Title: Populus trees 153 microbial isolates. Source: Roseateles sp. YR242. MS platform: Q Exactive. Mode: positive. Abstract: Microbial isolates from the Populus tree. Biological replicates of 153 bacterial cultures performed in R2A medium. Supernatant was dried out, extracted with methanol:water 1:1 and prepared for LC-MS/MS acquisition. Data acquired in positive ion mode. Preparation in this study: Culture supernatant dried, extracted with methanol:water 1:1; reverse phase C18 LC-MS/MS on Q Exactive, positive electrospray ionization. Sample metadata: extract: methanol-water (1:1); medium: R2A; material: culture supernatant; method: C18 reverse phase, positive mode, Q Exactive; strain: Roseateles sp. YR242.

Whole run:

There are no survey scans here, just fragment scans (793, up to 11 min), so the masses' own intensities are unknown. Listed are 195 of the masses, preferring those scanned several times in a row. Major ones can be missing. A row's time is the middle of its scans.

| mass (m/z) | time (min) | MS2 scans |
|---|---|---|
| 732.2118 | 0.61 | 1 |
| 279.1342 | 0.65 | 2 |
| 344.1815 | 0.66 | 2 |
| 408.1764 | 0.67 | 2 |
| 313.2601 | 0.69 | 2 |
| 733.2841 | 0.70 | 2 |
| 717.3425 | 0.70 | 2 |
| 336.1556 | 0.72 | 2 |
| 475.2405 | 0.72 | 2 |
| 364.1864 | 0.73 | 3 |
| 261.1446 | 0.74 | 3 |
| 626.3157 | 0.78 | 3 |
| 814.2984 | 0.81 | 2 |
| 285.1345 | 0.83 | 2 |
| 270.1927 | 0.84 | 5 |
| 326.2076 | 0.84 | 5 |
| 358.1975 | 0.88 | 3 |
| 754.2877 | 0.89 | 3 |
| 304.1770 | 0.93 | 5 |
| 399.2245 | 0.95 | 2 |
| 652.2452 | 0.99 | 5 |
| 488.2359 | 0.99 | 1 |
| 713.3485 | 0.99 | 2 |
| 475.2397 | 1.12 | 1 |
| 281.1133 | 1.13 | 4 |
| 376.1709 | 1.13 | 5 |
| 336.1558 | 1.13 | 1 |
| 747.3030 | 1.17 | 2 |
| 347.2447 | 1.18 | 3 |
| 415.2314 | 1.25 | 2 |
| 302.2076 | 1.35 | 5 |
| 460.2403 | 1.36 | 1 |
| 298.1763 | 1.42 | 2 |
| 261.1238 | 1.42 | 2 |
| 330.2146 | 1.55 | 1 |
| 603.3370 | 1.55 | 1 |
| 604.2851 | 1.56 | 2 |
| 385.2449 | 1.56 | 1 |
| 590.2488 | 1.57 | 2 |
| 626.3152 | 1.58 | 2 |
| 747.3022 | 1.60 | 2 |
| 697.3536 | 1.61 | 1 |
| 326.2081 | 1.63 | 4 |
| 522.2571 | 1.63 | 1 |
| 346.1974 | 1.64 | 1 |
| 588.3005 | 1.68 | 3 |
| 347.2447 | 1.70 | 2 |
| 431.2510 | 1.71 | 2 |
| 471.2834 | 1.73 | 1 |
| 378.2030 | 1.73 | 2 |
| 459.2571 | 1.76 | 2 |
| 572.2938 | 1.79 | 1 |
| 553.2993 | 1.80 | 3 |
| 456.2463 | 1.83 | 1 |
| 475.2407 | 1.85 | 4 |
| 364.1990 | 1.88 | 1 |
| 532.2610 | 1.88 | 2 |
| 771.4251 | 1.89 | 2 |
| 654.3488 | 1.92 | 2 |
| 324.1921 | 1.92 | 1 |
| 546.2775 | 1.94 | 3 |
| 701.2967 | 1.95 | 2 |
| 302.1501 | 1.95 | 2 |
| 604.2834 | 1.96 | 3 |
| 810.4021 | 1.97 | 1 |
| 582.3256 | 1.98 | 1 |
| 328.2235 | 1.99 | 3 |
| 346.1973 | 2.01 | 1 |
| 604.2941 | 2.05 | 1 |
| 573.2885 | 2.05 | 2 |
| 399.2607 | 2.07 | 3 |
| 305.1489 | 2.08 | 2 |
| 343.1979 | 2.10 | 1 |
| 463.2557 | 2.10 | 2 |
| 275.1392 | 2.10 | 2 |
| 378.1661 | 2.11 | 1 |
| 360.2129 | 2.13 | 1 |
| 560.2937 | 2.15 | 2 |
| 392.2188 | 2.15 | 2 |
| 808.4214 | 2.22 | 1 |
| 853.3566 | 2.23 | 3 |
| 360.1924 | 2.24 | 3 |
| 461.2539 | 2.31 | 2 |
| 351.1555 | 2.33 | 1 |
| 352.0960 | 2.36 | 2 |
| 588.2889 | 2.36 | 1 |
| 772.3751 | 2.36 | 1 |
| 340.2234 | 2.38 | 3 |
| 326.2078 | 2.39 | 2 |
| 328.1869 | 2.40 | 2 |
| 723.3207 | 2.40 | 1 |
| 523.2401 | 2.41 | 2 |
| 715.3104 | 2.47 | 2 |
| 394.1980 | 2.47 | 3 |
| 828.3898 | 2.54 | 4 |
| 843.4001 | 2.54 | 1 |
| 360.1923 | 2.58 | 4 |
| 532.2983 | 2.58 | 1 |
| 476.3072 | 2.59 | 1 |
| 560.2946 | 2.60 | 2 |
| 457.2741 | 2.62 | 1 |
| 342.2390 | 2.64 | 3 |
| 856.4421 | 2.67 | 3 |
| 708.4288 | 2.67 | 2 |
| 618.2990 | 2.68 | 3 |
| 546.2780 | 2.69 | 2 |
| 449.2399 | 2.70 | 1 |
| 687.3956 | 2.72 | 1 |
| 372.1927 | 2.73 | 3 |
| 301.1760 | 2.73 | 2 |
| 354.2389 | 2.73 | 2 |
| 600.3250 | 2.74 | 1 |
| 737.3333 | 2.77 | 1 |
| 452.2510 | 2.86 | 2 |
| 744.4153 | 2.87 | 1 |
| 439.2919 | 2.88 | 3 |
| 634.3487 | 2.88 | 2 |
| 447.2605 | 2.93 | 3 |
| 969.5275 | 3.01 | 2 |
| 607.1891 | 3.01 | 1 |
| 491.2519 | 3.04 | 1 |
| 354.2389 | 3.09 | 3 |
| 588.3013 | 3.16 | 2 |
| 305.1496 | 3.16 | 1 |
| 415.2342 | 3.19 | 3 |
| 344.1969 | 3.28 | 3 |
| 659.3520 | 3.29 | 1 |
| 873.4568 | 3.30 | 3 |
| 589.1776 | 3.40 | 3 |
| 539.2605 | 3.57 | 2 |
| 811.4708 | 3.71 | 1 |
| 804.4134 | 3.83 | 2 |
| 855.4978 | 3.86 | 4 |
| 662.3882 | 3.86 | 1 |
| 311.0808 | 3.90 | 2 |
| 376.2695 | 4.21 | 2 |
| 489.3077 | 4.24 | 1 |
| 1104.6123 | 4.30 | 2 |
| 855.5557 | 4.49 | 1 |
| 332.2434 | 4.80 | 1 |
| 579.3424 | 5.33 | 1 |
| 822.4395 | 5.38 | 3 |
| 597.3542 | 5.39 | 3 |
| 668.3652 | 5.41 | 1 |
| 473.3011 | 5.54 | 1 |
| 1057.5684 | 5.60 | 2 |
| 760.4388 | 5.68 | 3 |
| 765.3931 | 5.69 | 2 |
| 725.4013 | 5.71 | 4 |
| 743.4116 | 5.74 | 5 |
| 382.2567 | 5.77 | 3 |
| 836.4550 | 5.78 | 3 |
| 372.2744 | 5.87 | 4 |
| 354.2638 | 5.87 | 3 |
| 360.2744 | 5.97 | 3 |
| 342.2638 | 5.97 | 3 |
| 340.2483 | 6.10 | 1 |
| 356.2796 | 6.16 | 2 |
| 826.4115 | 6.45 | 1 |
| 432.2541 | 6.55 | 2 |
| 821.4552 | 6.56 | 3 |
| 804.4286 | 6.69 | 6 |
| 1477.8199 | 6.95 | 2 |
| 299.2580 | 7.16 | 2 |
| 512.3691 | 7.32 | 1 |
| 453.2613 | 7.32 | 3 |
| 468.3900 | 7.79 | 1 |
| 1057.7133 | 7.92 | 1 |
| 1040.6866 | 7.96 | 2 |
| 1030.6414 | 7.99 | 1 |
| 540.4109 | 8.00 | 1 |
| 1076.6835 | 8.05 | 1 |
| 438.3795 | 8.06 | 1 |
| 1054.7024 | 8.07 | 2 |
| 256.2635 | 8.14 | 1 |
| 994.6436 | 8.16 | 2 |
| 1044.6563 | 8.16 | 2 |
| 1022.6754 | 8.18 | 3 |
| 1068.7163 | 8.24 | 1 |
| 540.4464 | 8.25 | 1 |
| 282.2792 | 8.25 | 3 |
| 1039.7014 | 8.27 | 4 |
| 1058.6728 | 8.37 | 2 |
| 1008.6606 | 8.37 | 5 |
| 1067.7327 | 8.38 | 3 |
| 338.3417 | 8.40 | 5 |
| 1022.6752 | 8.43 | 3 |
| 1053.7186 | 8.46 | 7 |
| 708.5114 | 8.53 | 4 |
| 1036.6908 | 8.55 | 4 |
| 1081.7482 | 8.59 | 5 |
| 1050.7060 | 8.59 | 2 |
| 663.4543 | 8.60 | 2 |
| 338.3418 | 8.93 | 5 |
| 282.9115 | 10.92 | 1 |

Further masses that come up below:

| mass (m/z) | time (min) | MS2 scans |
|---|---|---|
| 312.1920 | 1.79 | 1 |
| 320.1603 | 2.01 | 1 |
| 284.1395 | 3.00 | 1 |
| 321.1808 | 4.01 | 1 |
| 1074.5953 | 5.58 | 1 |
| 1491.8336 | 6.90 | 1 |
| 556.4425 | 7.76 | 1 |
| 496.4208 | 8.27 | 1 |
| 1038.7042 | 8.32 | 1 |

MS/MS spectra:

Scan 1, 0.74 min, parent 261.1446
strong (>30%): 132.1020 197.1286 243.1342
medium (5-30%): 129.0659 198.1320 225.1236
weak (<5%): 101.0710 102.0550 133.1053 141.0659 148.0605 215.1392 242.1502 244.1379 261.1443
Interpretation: Neutral losses: H2O to 243.1342, CH2O2 + H2O to 197.1286, C5H7NO3 to 132.1020. Tentatively Glu-Leu, CC(C)CC(NC(=O)C(N)CCC(=O)O)C(=O)O or a related isomer (C11H20N2O5, [M+H]+). Likely class: Carboxylic acids and derivatives.
Structure candidates for C11H20N2O5 [M+H]+, most likely first:
  34% Glu-Leu, CC(C)CC(NC(=O)C(N)CCC(=O)O)C(=O)O
  5% glutamylisoleucine, CCC(C)C(NC(=O)C(N)CCC(=O)O)C(=O)O
  61% not listed

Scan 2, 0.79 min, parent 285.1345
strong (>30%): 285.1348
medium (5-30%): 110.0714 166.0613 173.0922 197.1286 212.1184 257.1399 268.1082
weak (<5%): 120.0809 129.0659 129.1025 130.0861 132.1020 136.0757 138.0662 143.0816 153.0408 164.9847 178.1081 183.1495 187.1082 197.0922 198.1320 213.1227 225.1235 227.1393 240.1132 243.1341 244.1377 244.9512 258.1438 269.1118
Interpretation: Neutral losses: NH3 to 268.1082, CO to 257.1399, CH3NO to 240.1132. Peaks explained: 257.1399 C14H17N4O+, 212.1184 C13H14N3+, 110.0714 C5H8N3+. Tentatively CYCLO(-HIS-PHE), O=C1NC(Cc2cnc[nH]2)C(=O)NC1Cc1ccccc1 or a related isomer (C15H16N4O2, [M+H]+).

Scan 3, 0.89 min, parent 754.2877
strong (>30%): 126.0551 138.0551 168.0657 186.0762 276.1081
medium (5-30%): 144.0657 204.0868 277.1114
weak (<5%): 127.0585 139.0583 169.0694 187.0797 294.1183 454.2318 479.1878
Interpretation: Assigned ions: 276.1081 C11H18NO7+, 186.0762 C8H12NO4+, 168.0657 C8H10NO3+, 138.0551 C7H8NO2+. Tentatively CC(=O)NC1C(OC2C(CO)OC(O)C(NC(C)=O)C2OC(C)C(=O)O)OC(CO)C(OC2OC(CO)C(O)C(OC(C)C(=O)O)C2NC(C)=O)C1O or a related isomer (C30H49N3O20, [M+H-H2O]+).
Structure candidates for C30H49N3O20 [M+H-H2O]+, most likely first:
  23% CC(=O)NC1C(OC2C(CO)OC(O)C(NC(C)=O)C2OC(C)C(=O)O)OC(CO)C(OC2OC(CO)C(O)C(OC(C)C(=O)O)C2NC(C)=O)C1O
  77% not listed

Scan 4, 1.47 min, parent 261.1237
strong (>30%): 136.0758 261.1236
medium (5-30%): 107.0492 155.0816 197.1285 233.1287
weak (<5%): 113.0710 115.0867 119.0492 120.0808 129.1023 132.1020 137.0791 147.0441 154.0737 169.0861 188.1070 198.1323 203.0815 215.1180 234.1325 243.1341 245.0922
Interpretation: Neutral losses: CO (carbon monoxide) to 233.1287. Diagnostic: 136.0758 tyrosine immonium. Level 3: C14H16N2O3 | [M+H]+ | cyclo(tyrosyl-prolyl) or isomer | C12CCCN1C(=O)C(Cc1ccc(O)cc1)N=C2O

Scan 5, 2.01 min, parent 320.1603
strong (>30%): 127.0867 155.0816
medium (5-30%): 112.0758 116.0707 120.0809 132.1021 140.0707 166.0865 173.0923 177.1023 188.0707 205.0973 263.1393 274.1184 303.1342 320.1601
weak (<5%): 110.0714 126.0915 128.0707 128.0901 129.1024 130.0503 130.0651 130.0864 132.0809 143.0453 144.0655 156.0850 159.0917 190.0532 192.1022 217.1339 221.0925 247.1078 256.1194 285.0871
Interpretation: Likely Gly-Pro-Phe, NCC(=O)N1CCCC1C(=O)NC(Cc1ccccc1)C(=O)O or a close isomer (C16H21N3O4, [M+H]+).

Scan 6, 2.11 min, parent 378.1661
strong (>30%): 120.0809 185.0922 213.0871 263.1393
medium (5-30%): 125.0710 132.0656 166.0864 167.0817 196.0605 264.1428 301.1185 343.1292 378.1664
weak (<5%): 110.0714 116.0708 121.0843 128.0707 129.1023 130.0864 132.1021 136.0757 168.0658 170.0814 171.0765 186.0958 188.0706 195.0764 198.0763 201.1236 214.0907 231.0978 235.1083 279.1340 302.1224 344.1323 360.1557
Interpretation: Neutral losses: H2O + NH3 to 343.1292. Peaks explained: 301.1185 C16H17N2O4+, 263.1393 C14H19N2O3+, 213.0871 C9H13N2O4+, 185.0922 C8H13N2O3+. Tentatively Asp-Pro-Phe, NC(CC(=O)O)C(=O)N1CCCC1C(=O)NC(Cc1ccccc1)C(=O)O or a related isomer (C18H23N3O6, [M+H]+).

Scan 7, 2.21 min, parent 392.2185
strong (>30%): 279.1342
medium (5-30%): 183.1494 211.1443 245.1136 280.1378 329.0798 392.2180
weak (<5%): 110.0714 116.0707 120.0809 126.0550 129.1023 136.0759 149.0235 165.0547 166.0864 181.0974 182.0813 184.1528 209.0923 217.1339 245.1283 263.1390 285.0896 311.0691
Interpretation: Tentatively Ile-Pro-Tyr, CCC(C)C(N)C(=O)N1CCCC1C(=O)NC(Cc1ccc(O)cc1)C(=O)O or a related isomer (C20H29N3O5, [M+H]+).
Structure candidates for C20H29N3O5 [M+H]+, most likely first:
  16% Ile-Pro-Tyr, CCC(C)C(N)C(=O)N1CCCC1C(=O)NC(Cc1ccc(O)cc1)C(=O)O
  11% Leu-Pro-Tyr, CC(C)CC(N)C(=O)N1CCCC1C(=O)NC(Cc1ccc(O)cc1)C(=O)O
  73% not listed

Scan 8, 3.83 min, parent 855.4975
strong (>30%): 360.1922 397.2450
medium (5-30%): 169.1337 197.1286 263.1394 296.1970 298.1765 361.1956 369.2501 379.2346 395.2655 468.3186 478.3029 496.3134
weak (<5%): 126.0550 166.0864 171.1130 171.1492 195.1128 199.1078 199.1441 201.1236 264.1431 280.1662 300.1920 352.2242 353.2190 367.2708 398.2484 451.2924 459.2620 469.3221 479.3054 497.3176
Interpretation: Tentatively CC(C)C(NC(=O)C(NC(=O)C1CCCN1C(=O)C(N)C(C)O)C(C)C)C(=O)NC(C(=O)N1CCCC1C(=O)N1CCCC1C(=O)NC(Cc1ccccc1)C(=O)O)C(C)C or a related isomer (C43H66N8O10, [M+H]+).

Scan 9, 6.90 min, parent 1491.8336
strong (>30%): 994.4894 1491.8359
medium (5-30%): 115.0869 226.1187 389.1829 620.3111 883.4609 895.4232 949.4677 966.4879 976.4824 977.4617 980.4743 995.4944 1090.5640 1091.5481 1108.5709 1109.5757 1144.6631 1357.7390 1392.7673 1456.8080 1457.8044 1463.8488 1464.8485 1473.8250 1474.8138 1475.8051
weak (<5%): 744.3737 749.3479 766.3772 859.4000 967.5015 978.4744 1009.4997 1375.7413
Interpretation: Neutral losses: H2O to 1473.8250. Tentatively Plipastatin B 1, CCCCCCCCCCCCCC(O)CC(=O)NC(CCC(=O)O)C(=O)NC(CCCN)C(=O)NC1Cc2ccc(cc2)OC(=O)C(C(C)CC)NC(=O)C(Cc2ccc(O)cc2)NC(=O)C(CCC(N)=O)NC(=O)C2CCCN2C(=O)C(C(C)C)NC(=O)C(CCC(=O)O)NC(=O)C(C(C)O)NC1=O or a related isomer (C74H114N12O20, [M+H]+).

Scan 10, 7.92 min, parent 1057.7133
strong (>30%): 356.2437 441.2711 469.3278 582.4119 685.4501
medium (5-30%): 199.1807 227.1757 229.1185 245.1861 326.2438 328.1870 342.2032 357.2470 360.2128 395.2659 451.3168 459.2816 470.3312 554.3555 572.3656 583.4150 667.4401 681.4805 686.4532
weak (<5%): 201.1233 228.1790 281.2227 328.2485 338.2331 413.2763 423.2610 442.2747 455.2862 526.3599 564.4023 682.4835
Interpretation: Tentatively Gageostatin A, CCC(C)CCCCCCCC(O)CC(=O)NC(CCC(=O)O)C(=O)NC(CC(C)C)C(=O)NC(CC(C)C)C(=O)NC(C(=O)NC(CC(=O)O)C(=O)NC(CC(C)C)C(=O)NC(CC(C)C)C(=O)O)C(C)C or a related isomer (C52H93N7O14, [M+NH4]+). Likely class: Carboxylic acids and derivatives.

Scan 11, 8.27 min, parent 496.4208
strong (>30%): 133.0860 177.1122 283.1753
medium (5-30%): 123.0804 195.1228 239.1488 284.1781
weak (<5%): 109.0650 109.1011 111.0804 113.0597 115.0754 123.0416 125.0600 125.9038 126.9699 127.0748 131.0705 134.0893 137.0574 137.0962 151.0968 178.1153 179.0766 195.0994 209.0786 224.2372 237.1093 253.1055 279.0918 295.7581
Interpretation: Assigned product ions: 283.1753 C12H27O7+, 239.1488 C10H23O6+, 195.1228 C8H19O5+, 123.0804 C8H11O+. Tentatively 3,6,9,12,15,18-Hexaoxadotriacontan-1-ol, CCCCCCCCCCCCCCOCCOCCOCCOCCOCCOCCO or a related isomer (C26H54O7, [M+NH4]+). Likely class: Organooxygen compounds.
Structure candidates for C26H54O7 [M+NH4]+, most likely first:
  43% 3,6,9,12,15,18-Hexaoxadotriacontan-1-ol, CCCCCCCCCCCCCCOCCOCCOCCOCCOCCOCCO
  7% CCCCCCCCCCCCC(C)OCCOCCOCCOCCOCCOCCO (in silico)
  50% not listed

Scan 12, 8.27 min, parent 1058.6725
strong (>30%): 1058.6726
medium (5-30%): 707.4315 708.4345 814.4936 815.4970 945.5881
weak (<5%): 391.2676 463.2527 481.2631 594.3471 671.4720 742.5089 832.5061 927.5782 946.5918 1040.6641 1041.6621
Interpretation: Tentatively CCCCCCCCCCCCCC1CC(=O)NC(CCC(=O)O)C(=O)NC(C(C)C)C(=O)NC(CC(C)C)C(=O)NC(C(C)C)C(=O)NC(CC(=O)O)C(=O)NC(CC(C)C)C(=O)NC(CC(C)C)C(=O)O1 or a related isomer (C53H93N7O13, [M+Na]+).

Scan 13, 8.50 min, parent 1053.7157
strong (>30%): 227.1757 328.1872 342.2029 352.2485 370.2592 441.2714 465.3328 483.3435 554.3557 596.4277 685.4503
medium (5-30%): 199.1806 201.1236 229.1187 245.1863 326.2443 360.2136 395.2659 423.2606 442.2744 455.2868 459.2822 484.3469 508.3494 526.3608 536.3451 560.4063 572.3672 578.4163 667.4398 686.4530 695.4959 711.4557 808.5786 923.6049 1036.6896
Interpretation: Neutral losses: NH3 to 1036.6896. Likely Surfactin C, CC(C)CCCCCCCCCC1CC(O)=NC(CCC(=O)O)C(O)=NC(CC(C)C)C(O)=NC(CC(C)C)C(O)=NC(C(C)C)C(O)=NC(CC(=O)O)C(O)=NC(CC(C)C)C(O)=NC(CC(C)C)C(=O)O1 or a close isomer (C53H93N7O13, [M+NH4]+).

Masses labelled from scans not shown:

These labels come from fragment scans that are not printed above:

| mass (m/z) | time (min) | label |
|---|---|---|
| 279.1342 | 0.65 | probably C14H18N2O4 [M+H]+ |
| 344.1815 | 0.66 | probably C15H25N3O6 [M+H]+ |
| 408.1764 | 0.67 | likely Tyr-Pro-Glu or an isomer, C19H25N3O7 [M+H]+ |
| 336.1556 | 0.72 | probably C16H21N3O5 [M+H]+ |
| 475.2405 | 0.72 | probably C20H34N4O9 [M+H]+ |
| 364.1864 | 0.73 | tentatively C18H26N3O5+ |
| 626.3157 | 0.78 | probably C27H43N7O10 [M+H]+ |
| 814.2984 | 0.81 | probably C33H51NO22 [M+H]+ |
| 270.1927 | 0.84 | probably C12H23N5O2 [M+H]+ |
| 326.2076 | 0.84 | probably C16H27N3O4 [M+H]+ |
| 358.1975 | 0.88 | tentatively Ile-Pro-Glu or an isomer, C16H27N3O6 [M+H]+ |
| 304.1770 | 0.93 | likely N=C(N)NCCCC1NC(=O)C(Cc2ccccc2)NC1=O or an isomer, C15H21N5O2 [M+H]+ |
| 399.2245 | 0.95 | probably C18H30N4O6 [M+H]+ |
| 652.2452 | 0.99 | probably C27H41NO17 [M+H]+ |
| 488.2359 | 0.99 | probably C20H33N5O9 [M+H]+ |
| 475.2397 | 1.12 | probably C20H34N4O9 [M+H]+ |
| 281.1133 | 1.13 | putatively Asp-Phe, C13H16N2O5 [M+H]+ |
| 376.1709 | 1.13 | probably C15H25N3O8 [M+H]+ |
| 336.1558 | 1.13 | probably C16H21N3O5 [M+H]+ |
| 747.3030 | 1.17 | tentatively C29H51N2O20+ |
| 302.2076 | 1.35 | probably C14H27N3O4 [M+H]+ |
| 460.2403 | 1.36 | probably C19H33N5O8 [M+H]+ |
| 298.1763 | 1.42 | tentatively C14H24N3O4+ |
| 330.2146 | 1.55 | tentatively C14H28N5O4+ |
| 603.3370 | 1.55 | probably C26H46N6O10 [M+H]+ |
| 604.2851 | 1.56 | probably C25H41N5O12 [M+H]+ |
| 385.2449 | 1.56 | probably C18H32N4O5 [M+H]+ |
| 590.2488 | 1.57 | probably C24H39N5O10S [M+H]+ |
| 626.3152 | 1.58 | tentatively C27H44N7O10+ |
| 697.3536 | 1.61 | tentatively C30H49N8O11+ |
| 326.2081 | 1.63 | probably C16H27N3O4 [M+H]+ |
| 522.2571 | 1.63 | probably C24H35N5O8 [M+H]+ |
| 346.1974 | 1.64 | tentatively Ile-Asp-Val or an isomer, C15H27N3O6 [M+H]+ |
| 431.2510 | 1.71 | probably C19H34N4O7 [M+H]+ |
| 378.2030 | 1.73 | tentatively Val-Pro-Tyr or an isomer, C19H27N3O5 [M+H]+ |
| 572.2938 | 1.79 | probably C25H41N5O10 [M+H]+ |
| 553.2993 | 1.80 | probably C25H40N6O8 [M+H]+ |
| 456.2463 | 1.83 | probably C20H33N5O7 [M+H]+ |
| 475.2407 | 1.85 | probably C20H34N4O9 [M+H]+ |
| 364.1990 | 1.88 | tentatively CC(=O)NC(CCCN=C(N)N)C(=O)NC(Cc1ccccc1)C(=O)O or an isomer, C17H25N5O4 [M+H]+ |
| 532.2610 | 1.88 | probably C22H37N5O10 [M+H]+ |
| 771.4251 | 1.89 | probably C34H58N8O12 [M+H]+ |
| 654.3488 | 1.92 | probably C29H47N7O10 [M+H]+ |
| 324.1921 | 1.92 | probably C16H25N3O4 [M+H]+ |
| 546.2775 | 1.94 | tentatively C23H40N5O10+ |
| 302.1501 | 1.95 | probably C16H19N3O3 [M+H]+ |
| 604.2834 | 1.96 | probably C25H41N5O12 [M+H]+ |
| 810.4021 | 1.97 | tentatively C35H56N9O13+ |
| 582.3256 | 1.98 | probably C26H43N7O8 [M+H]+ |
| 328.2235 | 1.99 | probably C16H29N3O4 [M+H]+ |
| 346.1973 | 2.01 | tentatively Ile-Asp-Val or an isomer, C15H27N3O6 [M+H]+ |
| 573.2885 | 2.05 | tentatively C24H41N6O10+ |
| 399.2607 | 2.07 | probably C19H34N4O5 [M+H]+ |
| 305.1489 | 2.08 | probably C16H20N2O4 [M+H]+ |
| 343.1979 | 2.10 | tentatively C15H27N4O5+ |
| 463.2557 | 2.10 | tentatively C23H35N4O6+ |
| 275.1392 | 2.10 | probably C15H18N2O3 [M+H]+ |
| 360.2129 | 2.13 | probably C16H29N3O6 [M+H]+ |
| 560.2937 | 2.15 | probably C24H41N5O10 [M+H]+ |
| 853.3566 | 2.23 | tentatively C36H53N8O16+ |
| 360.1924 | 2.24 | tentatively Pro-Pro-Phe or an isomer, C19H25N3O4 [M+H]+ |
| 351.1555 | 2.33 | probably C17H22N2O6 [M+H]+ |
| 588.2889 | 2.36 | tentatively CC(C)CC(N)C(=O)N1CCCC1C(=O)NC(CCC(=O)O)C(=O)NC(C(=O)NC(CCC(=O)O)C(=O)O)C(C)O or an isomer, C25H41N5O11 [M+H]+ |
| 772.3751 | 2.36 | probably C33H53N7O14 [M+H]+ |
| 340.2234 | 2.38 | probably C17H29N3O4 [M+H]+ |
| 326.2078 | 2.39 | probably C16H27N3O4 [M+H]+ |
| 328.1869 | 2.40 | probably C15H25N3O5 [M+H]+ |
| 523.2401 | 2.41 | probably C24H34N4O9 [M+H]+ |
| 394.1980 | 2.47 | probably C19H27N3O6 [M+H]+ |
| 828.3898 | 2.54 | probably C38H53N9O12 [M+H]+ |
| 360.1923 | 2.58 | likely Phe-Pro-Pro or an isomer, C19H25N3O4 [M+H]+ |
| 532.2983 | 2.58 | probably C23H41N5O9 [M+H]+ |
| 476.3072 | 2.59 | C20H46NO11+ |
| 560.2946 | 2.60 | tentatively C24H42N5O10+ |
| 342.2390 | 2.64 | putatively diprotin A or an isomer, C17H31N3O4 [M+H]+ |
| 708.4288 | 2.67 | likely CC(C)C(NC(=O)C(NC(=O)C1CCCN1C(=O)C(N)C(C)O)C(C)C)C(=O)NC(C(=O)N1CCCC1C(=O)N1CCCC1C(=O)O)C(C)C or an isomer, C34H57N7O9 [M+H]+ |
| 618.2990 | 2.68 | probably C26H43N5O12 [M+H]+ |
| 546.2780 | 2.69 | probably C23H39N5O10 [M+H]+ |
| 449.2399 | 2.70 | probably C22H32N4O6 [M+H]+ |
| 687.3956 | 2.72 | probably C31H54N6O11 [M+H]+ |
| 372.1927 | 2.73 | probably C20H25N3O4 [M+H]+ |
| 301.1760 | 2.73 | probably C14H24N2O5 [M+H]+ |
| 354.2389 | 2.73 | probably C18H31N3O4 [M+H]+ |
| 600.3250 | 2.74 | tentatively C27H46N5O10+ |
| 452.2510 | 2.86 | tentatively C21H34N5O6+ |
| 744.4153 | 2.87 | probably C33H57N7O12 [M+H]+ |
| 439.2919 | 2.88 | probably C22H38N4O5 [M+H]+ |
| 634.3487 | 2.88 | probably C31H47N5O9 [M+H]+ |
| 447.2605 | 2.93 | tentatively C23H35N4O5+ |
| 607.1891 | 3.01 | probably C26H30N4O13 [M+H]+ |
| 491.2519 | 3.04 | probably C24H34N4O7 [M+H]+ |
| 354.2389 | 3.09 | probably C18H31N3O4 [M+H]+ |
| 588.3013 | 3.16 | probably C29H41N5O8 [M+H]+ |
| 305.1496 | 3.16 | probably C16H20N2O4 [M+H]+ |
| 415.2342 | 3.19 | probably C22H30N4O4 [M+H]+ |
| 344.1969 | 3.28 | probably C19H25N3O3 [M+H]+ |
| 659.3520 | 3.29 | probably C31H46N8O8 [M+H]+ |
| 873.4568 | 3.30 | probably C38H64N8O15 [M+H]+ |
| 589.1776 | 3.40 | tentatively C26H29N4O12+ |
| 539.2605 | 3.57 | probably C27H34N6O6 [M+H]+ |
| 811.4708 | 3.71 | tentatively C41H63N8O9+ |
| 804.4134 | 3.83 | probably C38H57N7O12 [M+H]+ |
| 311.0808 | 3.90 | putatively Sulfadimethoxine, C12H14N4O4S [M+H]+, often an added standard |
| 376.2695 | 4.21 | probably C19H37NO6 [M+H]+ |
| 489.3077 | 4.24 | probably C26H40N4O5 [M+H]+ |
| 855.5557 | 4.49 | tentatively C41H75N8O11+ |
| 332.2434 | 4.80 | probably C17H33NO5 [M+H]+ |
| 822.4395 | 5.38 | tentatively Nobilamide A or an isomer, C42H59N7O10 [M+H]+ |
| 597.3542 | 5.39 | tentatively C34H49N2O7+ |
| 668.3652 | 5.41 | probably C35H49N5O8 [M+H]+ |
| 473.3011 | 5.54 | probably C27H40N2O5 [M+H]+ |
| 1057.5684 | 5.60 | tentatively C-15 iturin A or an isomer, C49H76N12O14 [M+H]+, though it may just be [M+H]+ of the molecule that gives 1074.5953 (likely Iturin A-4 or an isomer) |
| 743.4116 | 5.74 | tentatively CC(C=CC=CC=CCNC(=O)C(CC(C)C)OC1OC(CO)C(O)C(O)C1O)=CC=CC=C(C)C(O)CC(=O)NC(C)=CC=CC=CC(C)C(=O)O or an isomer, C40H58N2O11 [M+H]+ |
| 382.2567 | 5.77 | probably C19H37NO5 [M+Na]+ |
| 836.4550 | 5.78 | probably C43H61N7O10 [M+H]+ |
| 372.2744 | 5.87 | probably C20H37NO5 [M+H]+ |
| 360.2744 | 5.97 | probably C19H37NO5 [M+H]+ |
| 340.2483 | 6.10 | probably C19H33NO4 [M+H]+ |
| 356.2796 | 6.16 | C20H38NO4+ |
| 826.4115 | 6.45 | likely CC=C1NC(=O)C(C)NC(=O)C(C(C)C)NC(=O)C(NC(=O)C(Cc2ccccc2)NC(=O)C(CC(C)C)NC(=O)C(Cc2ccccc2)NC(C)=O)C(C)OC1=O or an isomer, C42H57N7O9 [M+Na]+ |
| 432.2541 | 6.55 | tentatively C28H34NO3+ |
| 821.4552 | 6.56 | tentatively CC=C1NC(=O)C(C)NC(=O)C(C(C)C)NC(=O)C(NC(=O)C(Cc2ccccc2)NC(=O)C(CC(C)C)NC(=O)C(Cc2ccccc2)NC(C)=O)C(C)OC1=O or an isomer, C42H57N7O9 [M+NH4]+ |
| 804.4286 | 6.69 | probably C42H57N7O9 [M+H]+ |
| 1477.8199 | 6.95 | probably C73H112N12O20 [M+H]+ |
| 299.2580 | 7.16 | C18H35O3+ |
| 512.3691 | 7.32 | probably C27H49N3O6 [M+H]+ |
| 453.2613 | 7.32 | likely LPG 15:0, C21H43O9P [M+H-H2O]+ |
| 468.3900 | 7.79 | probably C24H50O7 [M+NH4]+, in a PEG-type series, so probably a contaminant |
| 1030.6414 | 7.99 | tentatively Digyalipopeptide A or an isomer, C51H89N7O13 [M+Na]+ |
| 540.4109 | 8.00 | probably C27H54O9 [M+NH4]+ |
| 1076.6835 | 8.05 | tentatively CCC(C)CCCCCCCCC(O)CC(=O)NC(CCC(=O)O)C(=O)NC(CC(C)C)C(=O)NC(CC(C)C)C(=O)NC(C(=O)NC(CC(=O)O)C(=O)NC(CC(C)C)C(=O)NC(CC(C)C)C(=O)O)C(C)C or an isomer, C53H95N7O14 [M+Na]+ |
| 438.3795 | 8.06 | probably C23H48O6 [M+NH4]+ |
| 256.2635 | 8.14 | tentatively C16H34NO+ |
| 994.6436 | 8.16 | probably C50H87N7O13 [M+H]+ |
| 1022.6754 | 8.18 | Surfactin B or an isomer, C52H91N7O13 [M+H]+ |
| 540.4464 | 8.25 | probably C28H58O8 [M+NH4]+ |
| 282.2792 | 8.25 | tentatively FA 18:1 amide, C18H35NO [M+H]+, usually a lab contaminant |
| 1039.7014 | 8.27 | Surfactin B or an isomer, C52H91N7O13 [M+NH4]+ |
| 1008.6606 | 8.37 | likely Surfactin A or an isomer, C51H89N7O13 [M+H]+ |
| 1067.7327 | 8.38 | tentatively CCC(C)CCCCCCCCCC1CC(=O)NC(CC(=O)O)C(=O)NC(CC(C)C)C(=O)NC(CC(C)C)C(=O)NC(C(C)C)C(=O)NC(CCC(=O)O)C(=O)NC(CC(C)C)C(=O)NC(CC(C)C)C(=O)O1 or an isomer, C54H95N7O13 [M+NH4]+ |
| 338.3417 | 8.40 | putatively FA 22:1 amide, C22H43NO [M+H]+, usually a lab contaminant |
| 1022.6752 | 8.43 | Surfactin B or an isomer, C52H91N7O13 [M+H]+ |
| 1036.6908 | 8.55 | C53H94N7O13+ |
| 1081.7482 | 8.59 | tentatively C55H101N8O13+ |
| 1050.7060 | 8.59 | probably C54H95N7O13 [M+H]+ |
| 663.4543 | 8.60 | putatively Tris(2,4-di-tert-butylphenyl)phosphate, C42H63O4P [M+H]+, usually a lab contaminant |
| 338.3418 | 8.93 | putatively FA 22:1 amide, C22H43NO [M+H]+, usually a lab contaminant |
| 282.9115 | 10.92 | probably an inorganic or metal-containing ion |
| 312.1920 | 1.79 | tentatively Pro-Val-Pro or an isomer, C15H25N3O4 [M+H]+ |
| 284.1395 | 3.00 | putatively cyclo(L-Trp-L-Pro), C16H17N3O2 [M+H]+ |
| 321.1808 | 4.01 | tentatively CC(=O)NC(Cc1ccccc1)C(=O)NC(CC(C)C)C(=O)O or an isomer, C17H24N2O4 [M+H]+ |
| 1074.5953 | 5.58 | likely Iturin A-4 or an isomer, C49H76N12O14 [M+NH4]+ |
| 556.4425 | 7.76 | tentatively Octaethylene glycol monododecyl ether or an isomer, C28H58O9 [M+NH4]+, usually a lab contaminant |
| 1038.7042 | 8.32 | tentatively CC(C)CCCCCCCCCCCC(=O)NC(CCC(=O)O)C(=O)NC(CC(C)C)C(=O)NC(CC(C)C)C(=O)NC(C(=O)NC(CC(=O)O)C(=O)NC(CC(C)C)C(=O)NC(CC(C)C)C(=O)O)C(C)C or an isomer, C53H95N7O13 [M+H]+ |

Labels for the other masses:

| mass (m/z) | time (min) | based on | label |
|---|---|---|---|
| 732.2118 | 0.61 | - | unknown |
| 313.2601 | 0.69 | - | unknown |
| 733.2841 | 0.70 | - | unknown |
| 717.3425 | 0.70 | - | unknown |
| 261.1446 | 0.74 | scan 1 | tentatively Glu-Leu or an isomer, C11H20N2O5 [M+H]+ |
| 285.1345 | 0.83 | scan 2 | tentatively CYCLO(-HIS-PHE) or an isomer, C15H16N4O2 [M+H]+ |
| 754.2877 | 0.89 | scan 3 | tentatively CC(=O)NC1C(OC2C(CO)OC(O)C(NC(C)=O)C2OC(C)C(=O)O)OC(CO)C(OC2OC(CO)C(O)C(OC(C)C(=O)O)C2NC(C)=O)C1O or an isomer, C30H49N3O20 [M+H-H2O]+ |
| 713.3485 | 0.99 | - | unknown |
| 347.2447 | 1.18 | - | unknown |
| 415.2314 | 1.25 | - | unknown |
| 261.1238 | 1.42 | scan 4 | tentatively cyclo(tyrosyl-prolyl) or an isomer, C14H16N2O3 [M+H]+ |
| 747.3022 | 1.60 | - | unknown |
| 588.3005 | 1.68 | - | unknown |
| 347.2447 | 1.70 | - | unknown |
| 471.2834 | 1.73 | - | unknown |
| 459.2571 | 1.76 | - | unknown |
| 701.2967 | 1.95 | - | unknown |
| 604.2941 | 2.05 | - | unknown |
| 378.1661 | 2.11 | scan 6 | tentatively Asp-Pro-Phe or an isomer, C18H23N3O6 [M+H]+ |
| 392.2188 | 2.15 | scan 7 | tentatively Ile-Pro-Tyr or an isomer, C20H29N3O5 [M+H]+ |
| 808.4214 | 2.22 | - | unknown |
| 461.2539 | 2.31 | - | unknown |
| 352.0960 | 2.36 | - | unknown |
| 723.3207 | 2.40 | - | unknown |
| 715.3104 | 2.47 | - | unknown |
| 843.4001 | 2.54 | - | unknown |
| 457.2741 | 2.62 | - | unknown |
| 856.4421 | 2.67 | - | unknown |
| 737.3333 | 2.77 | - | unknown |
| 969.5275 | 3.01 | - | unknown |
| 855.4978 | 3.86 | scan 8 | tentatively CC(C)C(NC(=O)C(NC(=O)C1CCCN1C(=O)C(N)C(C)O)C(C)C)C(=O)NC(C(=O)N1CCCC1C(=O)N1CCCC1C(=O)NC(Cc1ccccc1)C(=O)O)C(C)C or an isomer, C43H66N8O10 [M+H]+ |
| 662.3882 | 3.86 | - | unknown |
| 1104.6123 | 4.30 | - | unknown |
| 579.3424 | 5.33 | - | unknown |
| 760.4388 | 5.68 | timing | probably [M+NH4]+ of the molecule that gives 743.4116 (C40H58N2O11) |
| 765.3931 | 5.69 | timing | probably [M+Na]+ of the molecule that gives 743.4116 (C40H58N2O11) |
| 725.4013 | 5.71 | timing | probably [M+H-H2O]+ of the molecule that gives 743.4116 (C40H58N2O11) |
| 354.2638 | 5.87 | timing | probably [M+H-H2O]+ of the molecule that gives 372.2744 (C20H37NO5) |
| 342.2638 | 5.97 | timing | probably [M+H-H2O]+ of the molecule that gives 360.2744 (C19H37NO5) |
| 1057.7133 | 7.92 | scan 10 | tentatively Gageostatin A or an isomer, C52H93N7O14 [M+NH4]+ |
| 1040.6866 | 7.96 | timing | probably [M+H]+ of the molecule that gives 1057.7133 (tentatively Gageostatin A or an isomer) |
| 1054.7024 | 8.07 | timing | probably [M+H]+ of the molecule that gives 1076.6835 (C53H95N7O14) |
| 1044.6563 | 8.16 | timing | probably [M+Na]+ of the molecule that gives 1022.6754 (Surfactin B or an isomer) |
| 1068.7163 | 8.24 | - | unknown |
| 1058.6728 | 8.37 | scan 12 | tentatively CCCCCCCCCCCCCC1CC(=O)NC(CCC(=O)O)C(=O)NC(C(C)C)C(=O)NC(CC(C)C)C(=O)NC(C(C)C)C(=O)NC(CC(=O)O)C(=O)NC(CC(C)C)C(=O)NC(CC(C)C)C(=O)O1 or an isomer, C53H93N7O13 [M+Na]+ |
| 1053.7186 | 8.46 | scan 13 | likely Surfactin C or an isomer, C53H93N7O13 [M+NH4]+ |
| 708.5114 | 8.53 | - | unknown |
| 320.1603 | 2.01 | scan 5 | likely Gly-Pro-Phe or an isomer, C16H21N3O4 [M+H]+ |
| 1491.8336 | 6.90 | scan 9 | tentatively Plipastatin B 1 or an isomer, C74H114N12O20 [M+H]+ |
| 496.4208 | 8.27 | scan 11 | tentatively 3,6,9,12,15,18-Hexaoxadotriacontan-1-ol or an isomer, C26H54O7 [M+NH4]+, usually a lab contaminant |

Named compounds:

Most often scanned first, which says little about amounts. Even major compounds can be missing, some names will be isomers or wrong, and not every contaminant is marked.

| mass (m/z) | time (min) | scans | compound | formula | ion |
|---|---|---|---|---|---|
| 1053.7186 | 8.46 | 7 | likely Surfactin C or an isomer | C53H93N7O13 | [M+NH4]+ |
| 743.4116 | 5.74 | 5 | tentatively CC(C=CC=CC=CCNC(=O)C(CC(C)C)OC1OC(CO)C(O)C(O)C1O)=CC=CC=C(C)C(O)CC(=O)NC(C)=CC=CC=CC(C)C(=O)O or an isomer | C40H58N2O11 | [M+H]+ |
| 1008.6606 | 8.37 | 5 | likely Surfactin A or an isomer | C51H89N7O13 | [M+H]+ |
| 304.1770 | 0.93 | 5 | likely N=C(N)NCCCC1NC(=O)C(Cc2ccccc2)NC1=O or an isomer | C15H21N5O2 | [M+H]+ |
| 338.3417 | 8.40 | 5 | putatively FA 22:1 amide, usually a lab contaminant | C22H43NO | [M+H]+ |
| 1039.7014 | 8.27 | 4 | Surfactin B or an isomer | C52H91N7O13 | [M+NH4]+ |
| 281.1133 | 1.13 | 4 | putatively Asp-Phe | C13H16N2O5 | [M+H]+ |
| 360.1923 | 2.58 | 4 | likely Phe-Pro-Pro or an isomer | C19H25N3O4 | [M+H]+ |
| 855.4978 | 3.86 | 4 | tentatively CC(C)C(NC(=O)C(NC(=O)C1CCCN1C(=O)C(N)C(C)O)C(C)C)C(=O)NC(C(=O)N1CCCC1C(=O)N1CCCC1C(=O)NC(Cc1ccccc1)C(=O)O)C(C)C or an isomer | C43H66N8O10 | [M+H]+ |
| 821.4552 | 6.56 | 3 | tentatively CC=C1NC(=O)C(C)NC(=O)C(C(C)C)NC(=O)C(NC(=O)C(Cc2ccccc2)NC(=O)C(CC(C)C)NC(=O)C(Cc2ccccc2)NC(C)=O)C(C)OC1=O or an isomer | C42H57N7O9 | [M+NH4]+ |
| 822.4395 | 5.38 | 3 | tentatively Nobilamide A or an isomer | C42H59N7O10 | [M+H]+ |
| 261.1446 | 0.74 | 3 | tentatively Glu-Leu or an isomer | C11H20N2O5 | [M+H]+ |
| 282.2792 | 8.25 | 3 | tentatively FA 18:1 amide, usually a lab contaminant | C18H35NO | [M+H]+ |
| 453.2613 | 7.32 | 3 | likely LPG 15:0 | C21H43O9P | [M+H-H2O]+ |
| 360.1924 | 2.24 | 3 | tentatively Pro-Pro-Phe or an isomer | C19H25N3O4 | [M+H]+ |
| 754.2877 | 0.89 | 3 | tentatively CC(=O)NC1C(OC2C(CO)OC(O)C(NC(C)=O)C2OC(C)C(=O)O)OC(CO)C(OC2OC(CO)C(O)C(OC(C)C(=O)O)C2NC(C)=O)C1O or an isomer | C30H49N3O20 | [M+H-H2O]+ |
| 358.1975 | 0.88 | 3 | tentatively Ile-Pro-Glu or an isomer | C16H27N3O6 | [M+H]+ |
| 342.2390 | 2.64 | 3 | putatively diprotin A or an isomer | C17H31N3O4 | [M+H]+ |
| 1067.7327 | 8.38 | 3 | tentatively CCC(C)CCCCCCCCCC1CC(=O)NC(CC(=O)O)C(=O)NC(CC(C)C)C(=O)NC(CC(C)C)C(=O)NC(C(C)C)C(=O)NC(CCC(=O)O)C(=O)NC(CC(C)C)C(=O)NC(CC(C)C)C(=O)O1 or an isomer | C54H95N7O13 | [M+NH4]+ |
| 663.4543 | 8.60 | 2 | putatively Tris(2,4-di-tert-butylphenyl)phosphate, usually a lab contaminant | C42H63O4P | [M+H]+ |
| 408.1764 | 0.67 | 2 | likely Tyr-Pro-Glu or an isomer | C19H25N3O7 | [M+H]+ |
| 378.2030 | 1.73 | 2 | tentatively Val-Pro-Tyr or an isomer | C19H27N3O5 | [M+H]+ |
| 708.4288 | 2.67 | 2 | likely CC(C)C(NC(=O)C(NC(=O)C1CCCN1C(=O)C(N)C(C)O)C(C)C)C(=O)NC(C(=O)N1CCCC1C(=O)N1CCCC1C(=O)O)C(C)C or an isomer | C34H57N7O9 | [M+H]+ |
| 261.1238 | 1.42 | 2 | tentatively cyclo(tyrosyl-prolyl) or an isomer | C14H16N2O3 | [M+H]+ |
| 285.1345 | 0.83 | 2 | tentatively CYCLO(-HIS-PHE) or an isomer | C15H16N4O2 | [M+H]+ |
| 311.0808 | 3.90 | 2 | putatively Sulfadimethoxine, often an added standard | C12H14N4O4S | [M+H]+ |
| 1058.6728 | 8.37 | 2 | tentatively CCCCCCCCCCCCCC1CC(=O)NC(CCC(=O)O)C(=O)NC(C(C)C)C(=O)NC(CC(C)C)C(=O)NC(C(C)C)C(=O)NC(CC(=O)O)C(=O)NC(CC(C)C)C(=O)NC(CC(C)C)C(=O)O1 or an isomer | C53H93N7O13 | [M+Na]+ |
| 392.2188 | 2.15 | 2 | tentatively Ile-Pro-Tyr or an isomer | C20H29N3O5 | [M+H]+ |
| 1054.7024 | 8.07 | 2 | tentatively CCC(C)CCCCCCCCC(O)CC(=O)NC(CCC(=O)O)C(=O)NC(CC(C)C)C(=O)NC(CC(C)C)C(=O)NC(C(=O)NC(CC(=O)O)C(=O)NC(CC(C)C)C(=O)NC(CC(C)C)C(=O)O)C(C)C or an isomer | C53H95N7O14 | probably [M+H]+ |
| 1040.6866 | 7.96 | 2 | tentatively Gageostatin A or an isomer | C52H93N7O14 | probably [M+H]+ |
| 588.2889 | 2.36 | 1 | tentatively CC(C)CC(N)C(=O)N1CCCC1C(=O)NC(CCC(=O)O)C(=O)NC(C(=O)NC(CCC(=O)O)C(=O)O)C(C)O or an isomer | C25H41N5O11 | [M+H]+ |
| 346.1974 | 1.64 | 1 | tentatively Ile-Asp-Val or an isomer | C15H27N3O6 | [M+H]+ |
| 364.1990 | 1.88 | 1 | tentatively CC(=O)NC(CCCN=C(N)N)C(=O)NC(Cc1ccccc1)C(=O)O or an isomer | C17H25N5O4 | [M+H]+ |
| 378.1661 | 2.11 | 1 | tentatively Asp-Pro-Phe or an isomer | C18H23N3O6 | [M+H]+ |
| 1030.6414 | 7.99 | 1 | tentatively Digyalipopeptide A or an isomer | C51H89N7O13 | [M+Na]+ |
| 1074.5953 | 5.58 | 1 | likely Iturin A-4 or an isomer | C49H76N12O14 | [M+NH4]+ |
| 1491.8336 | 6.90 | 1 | tentatively Plipastatin B 1 or an isomer | C74H114N12O20 | [M+H]+ |
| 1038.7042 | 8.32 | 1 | tentatively CC(C)CCCCCCCCCCCC(=O)NC(CCC(=O)O)C(=O)NC(CC(C)C)C(=O)NC(CC(C)C)C(=O)NC(C(=O)NC(CC(=O)O)C(=O)NC(CC(C)C)C(=O)NC(CC(C)C)C(=O)O)C(C)C or an isomer | C53H95N7O13 | [M+H]+ |
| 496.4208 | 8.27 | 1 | tentatively 3,6,9,12,15,18-Hexaoxadotriacontan-1-ol or an isomer, usually a lab contaminant | C26H54O7 | [M+NH4]+ |
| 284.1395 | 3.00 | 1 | putatively cyclo(L-Trp-L-Pro) | C16H17N3O2 | [M+H]+ |
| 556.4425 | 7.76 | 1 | tentatively Octaethylene glycol monododecyl ether or an isomer, usually a lab contaminant | C28H58O9 | [M+NH4]+ |
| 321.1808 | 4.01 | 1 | tentatively CC(=O)NC(Cc1ccccc1)C(=O)NC(CC(C)C)C(=O)O or an isomer | C17H24N2O4 | [M+H]+ |
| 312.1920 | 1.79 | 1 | tentatively Pro-Val-Pro or an isomer | C15H25N3O4 | [M+H]+ |
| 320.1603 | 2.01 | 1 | likely Gly-Pro-Phe or an isomer | C16H21N3O4 | [M+H]+ |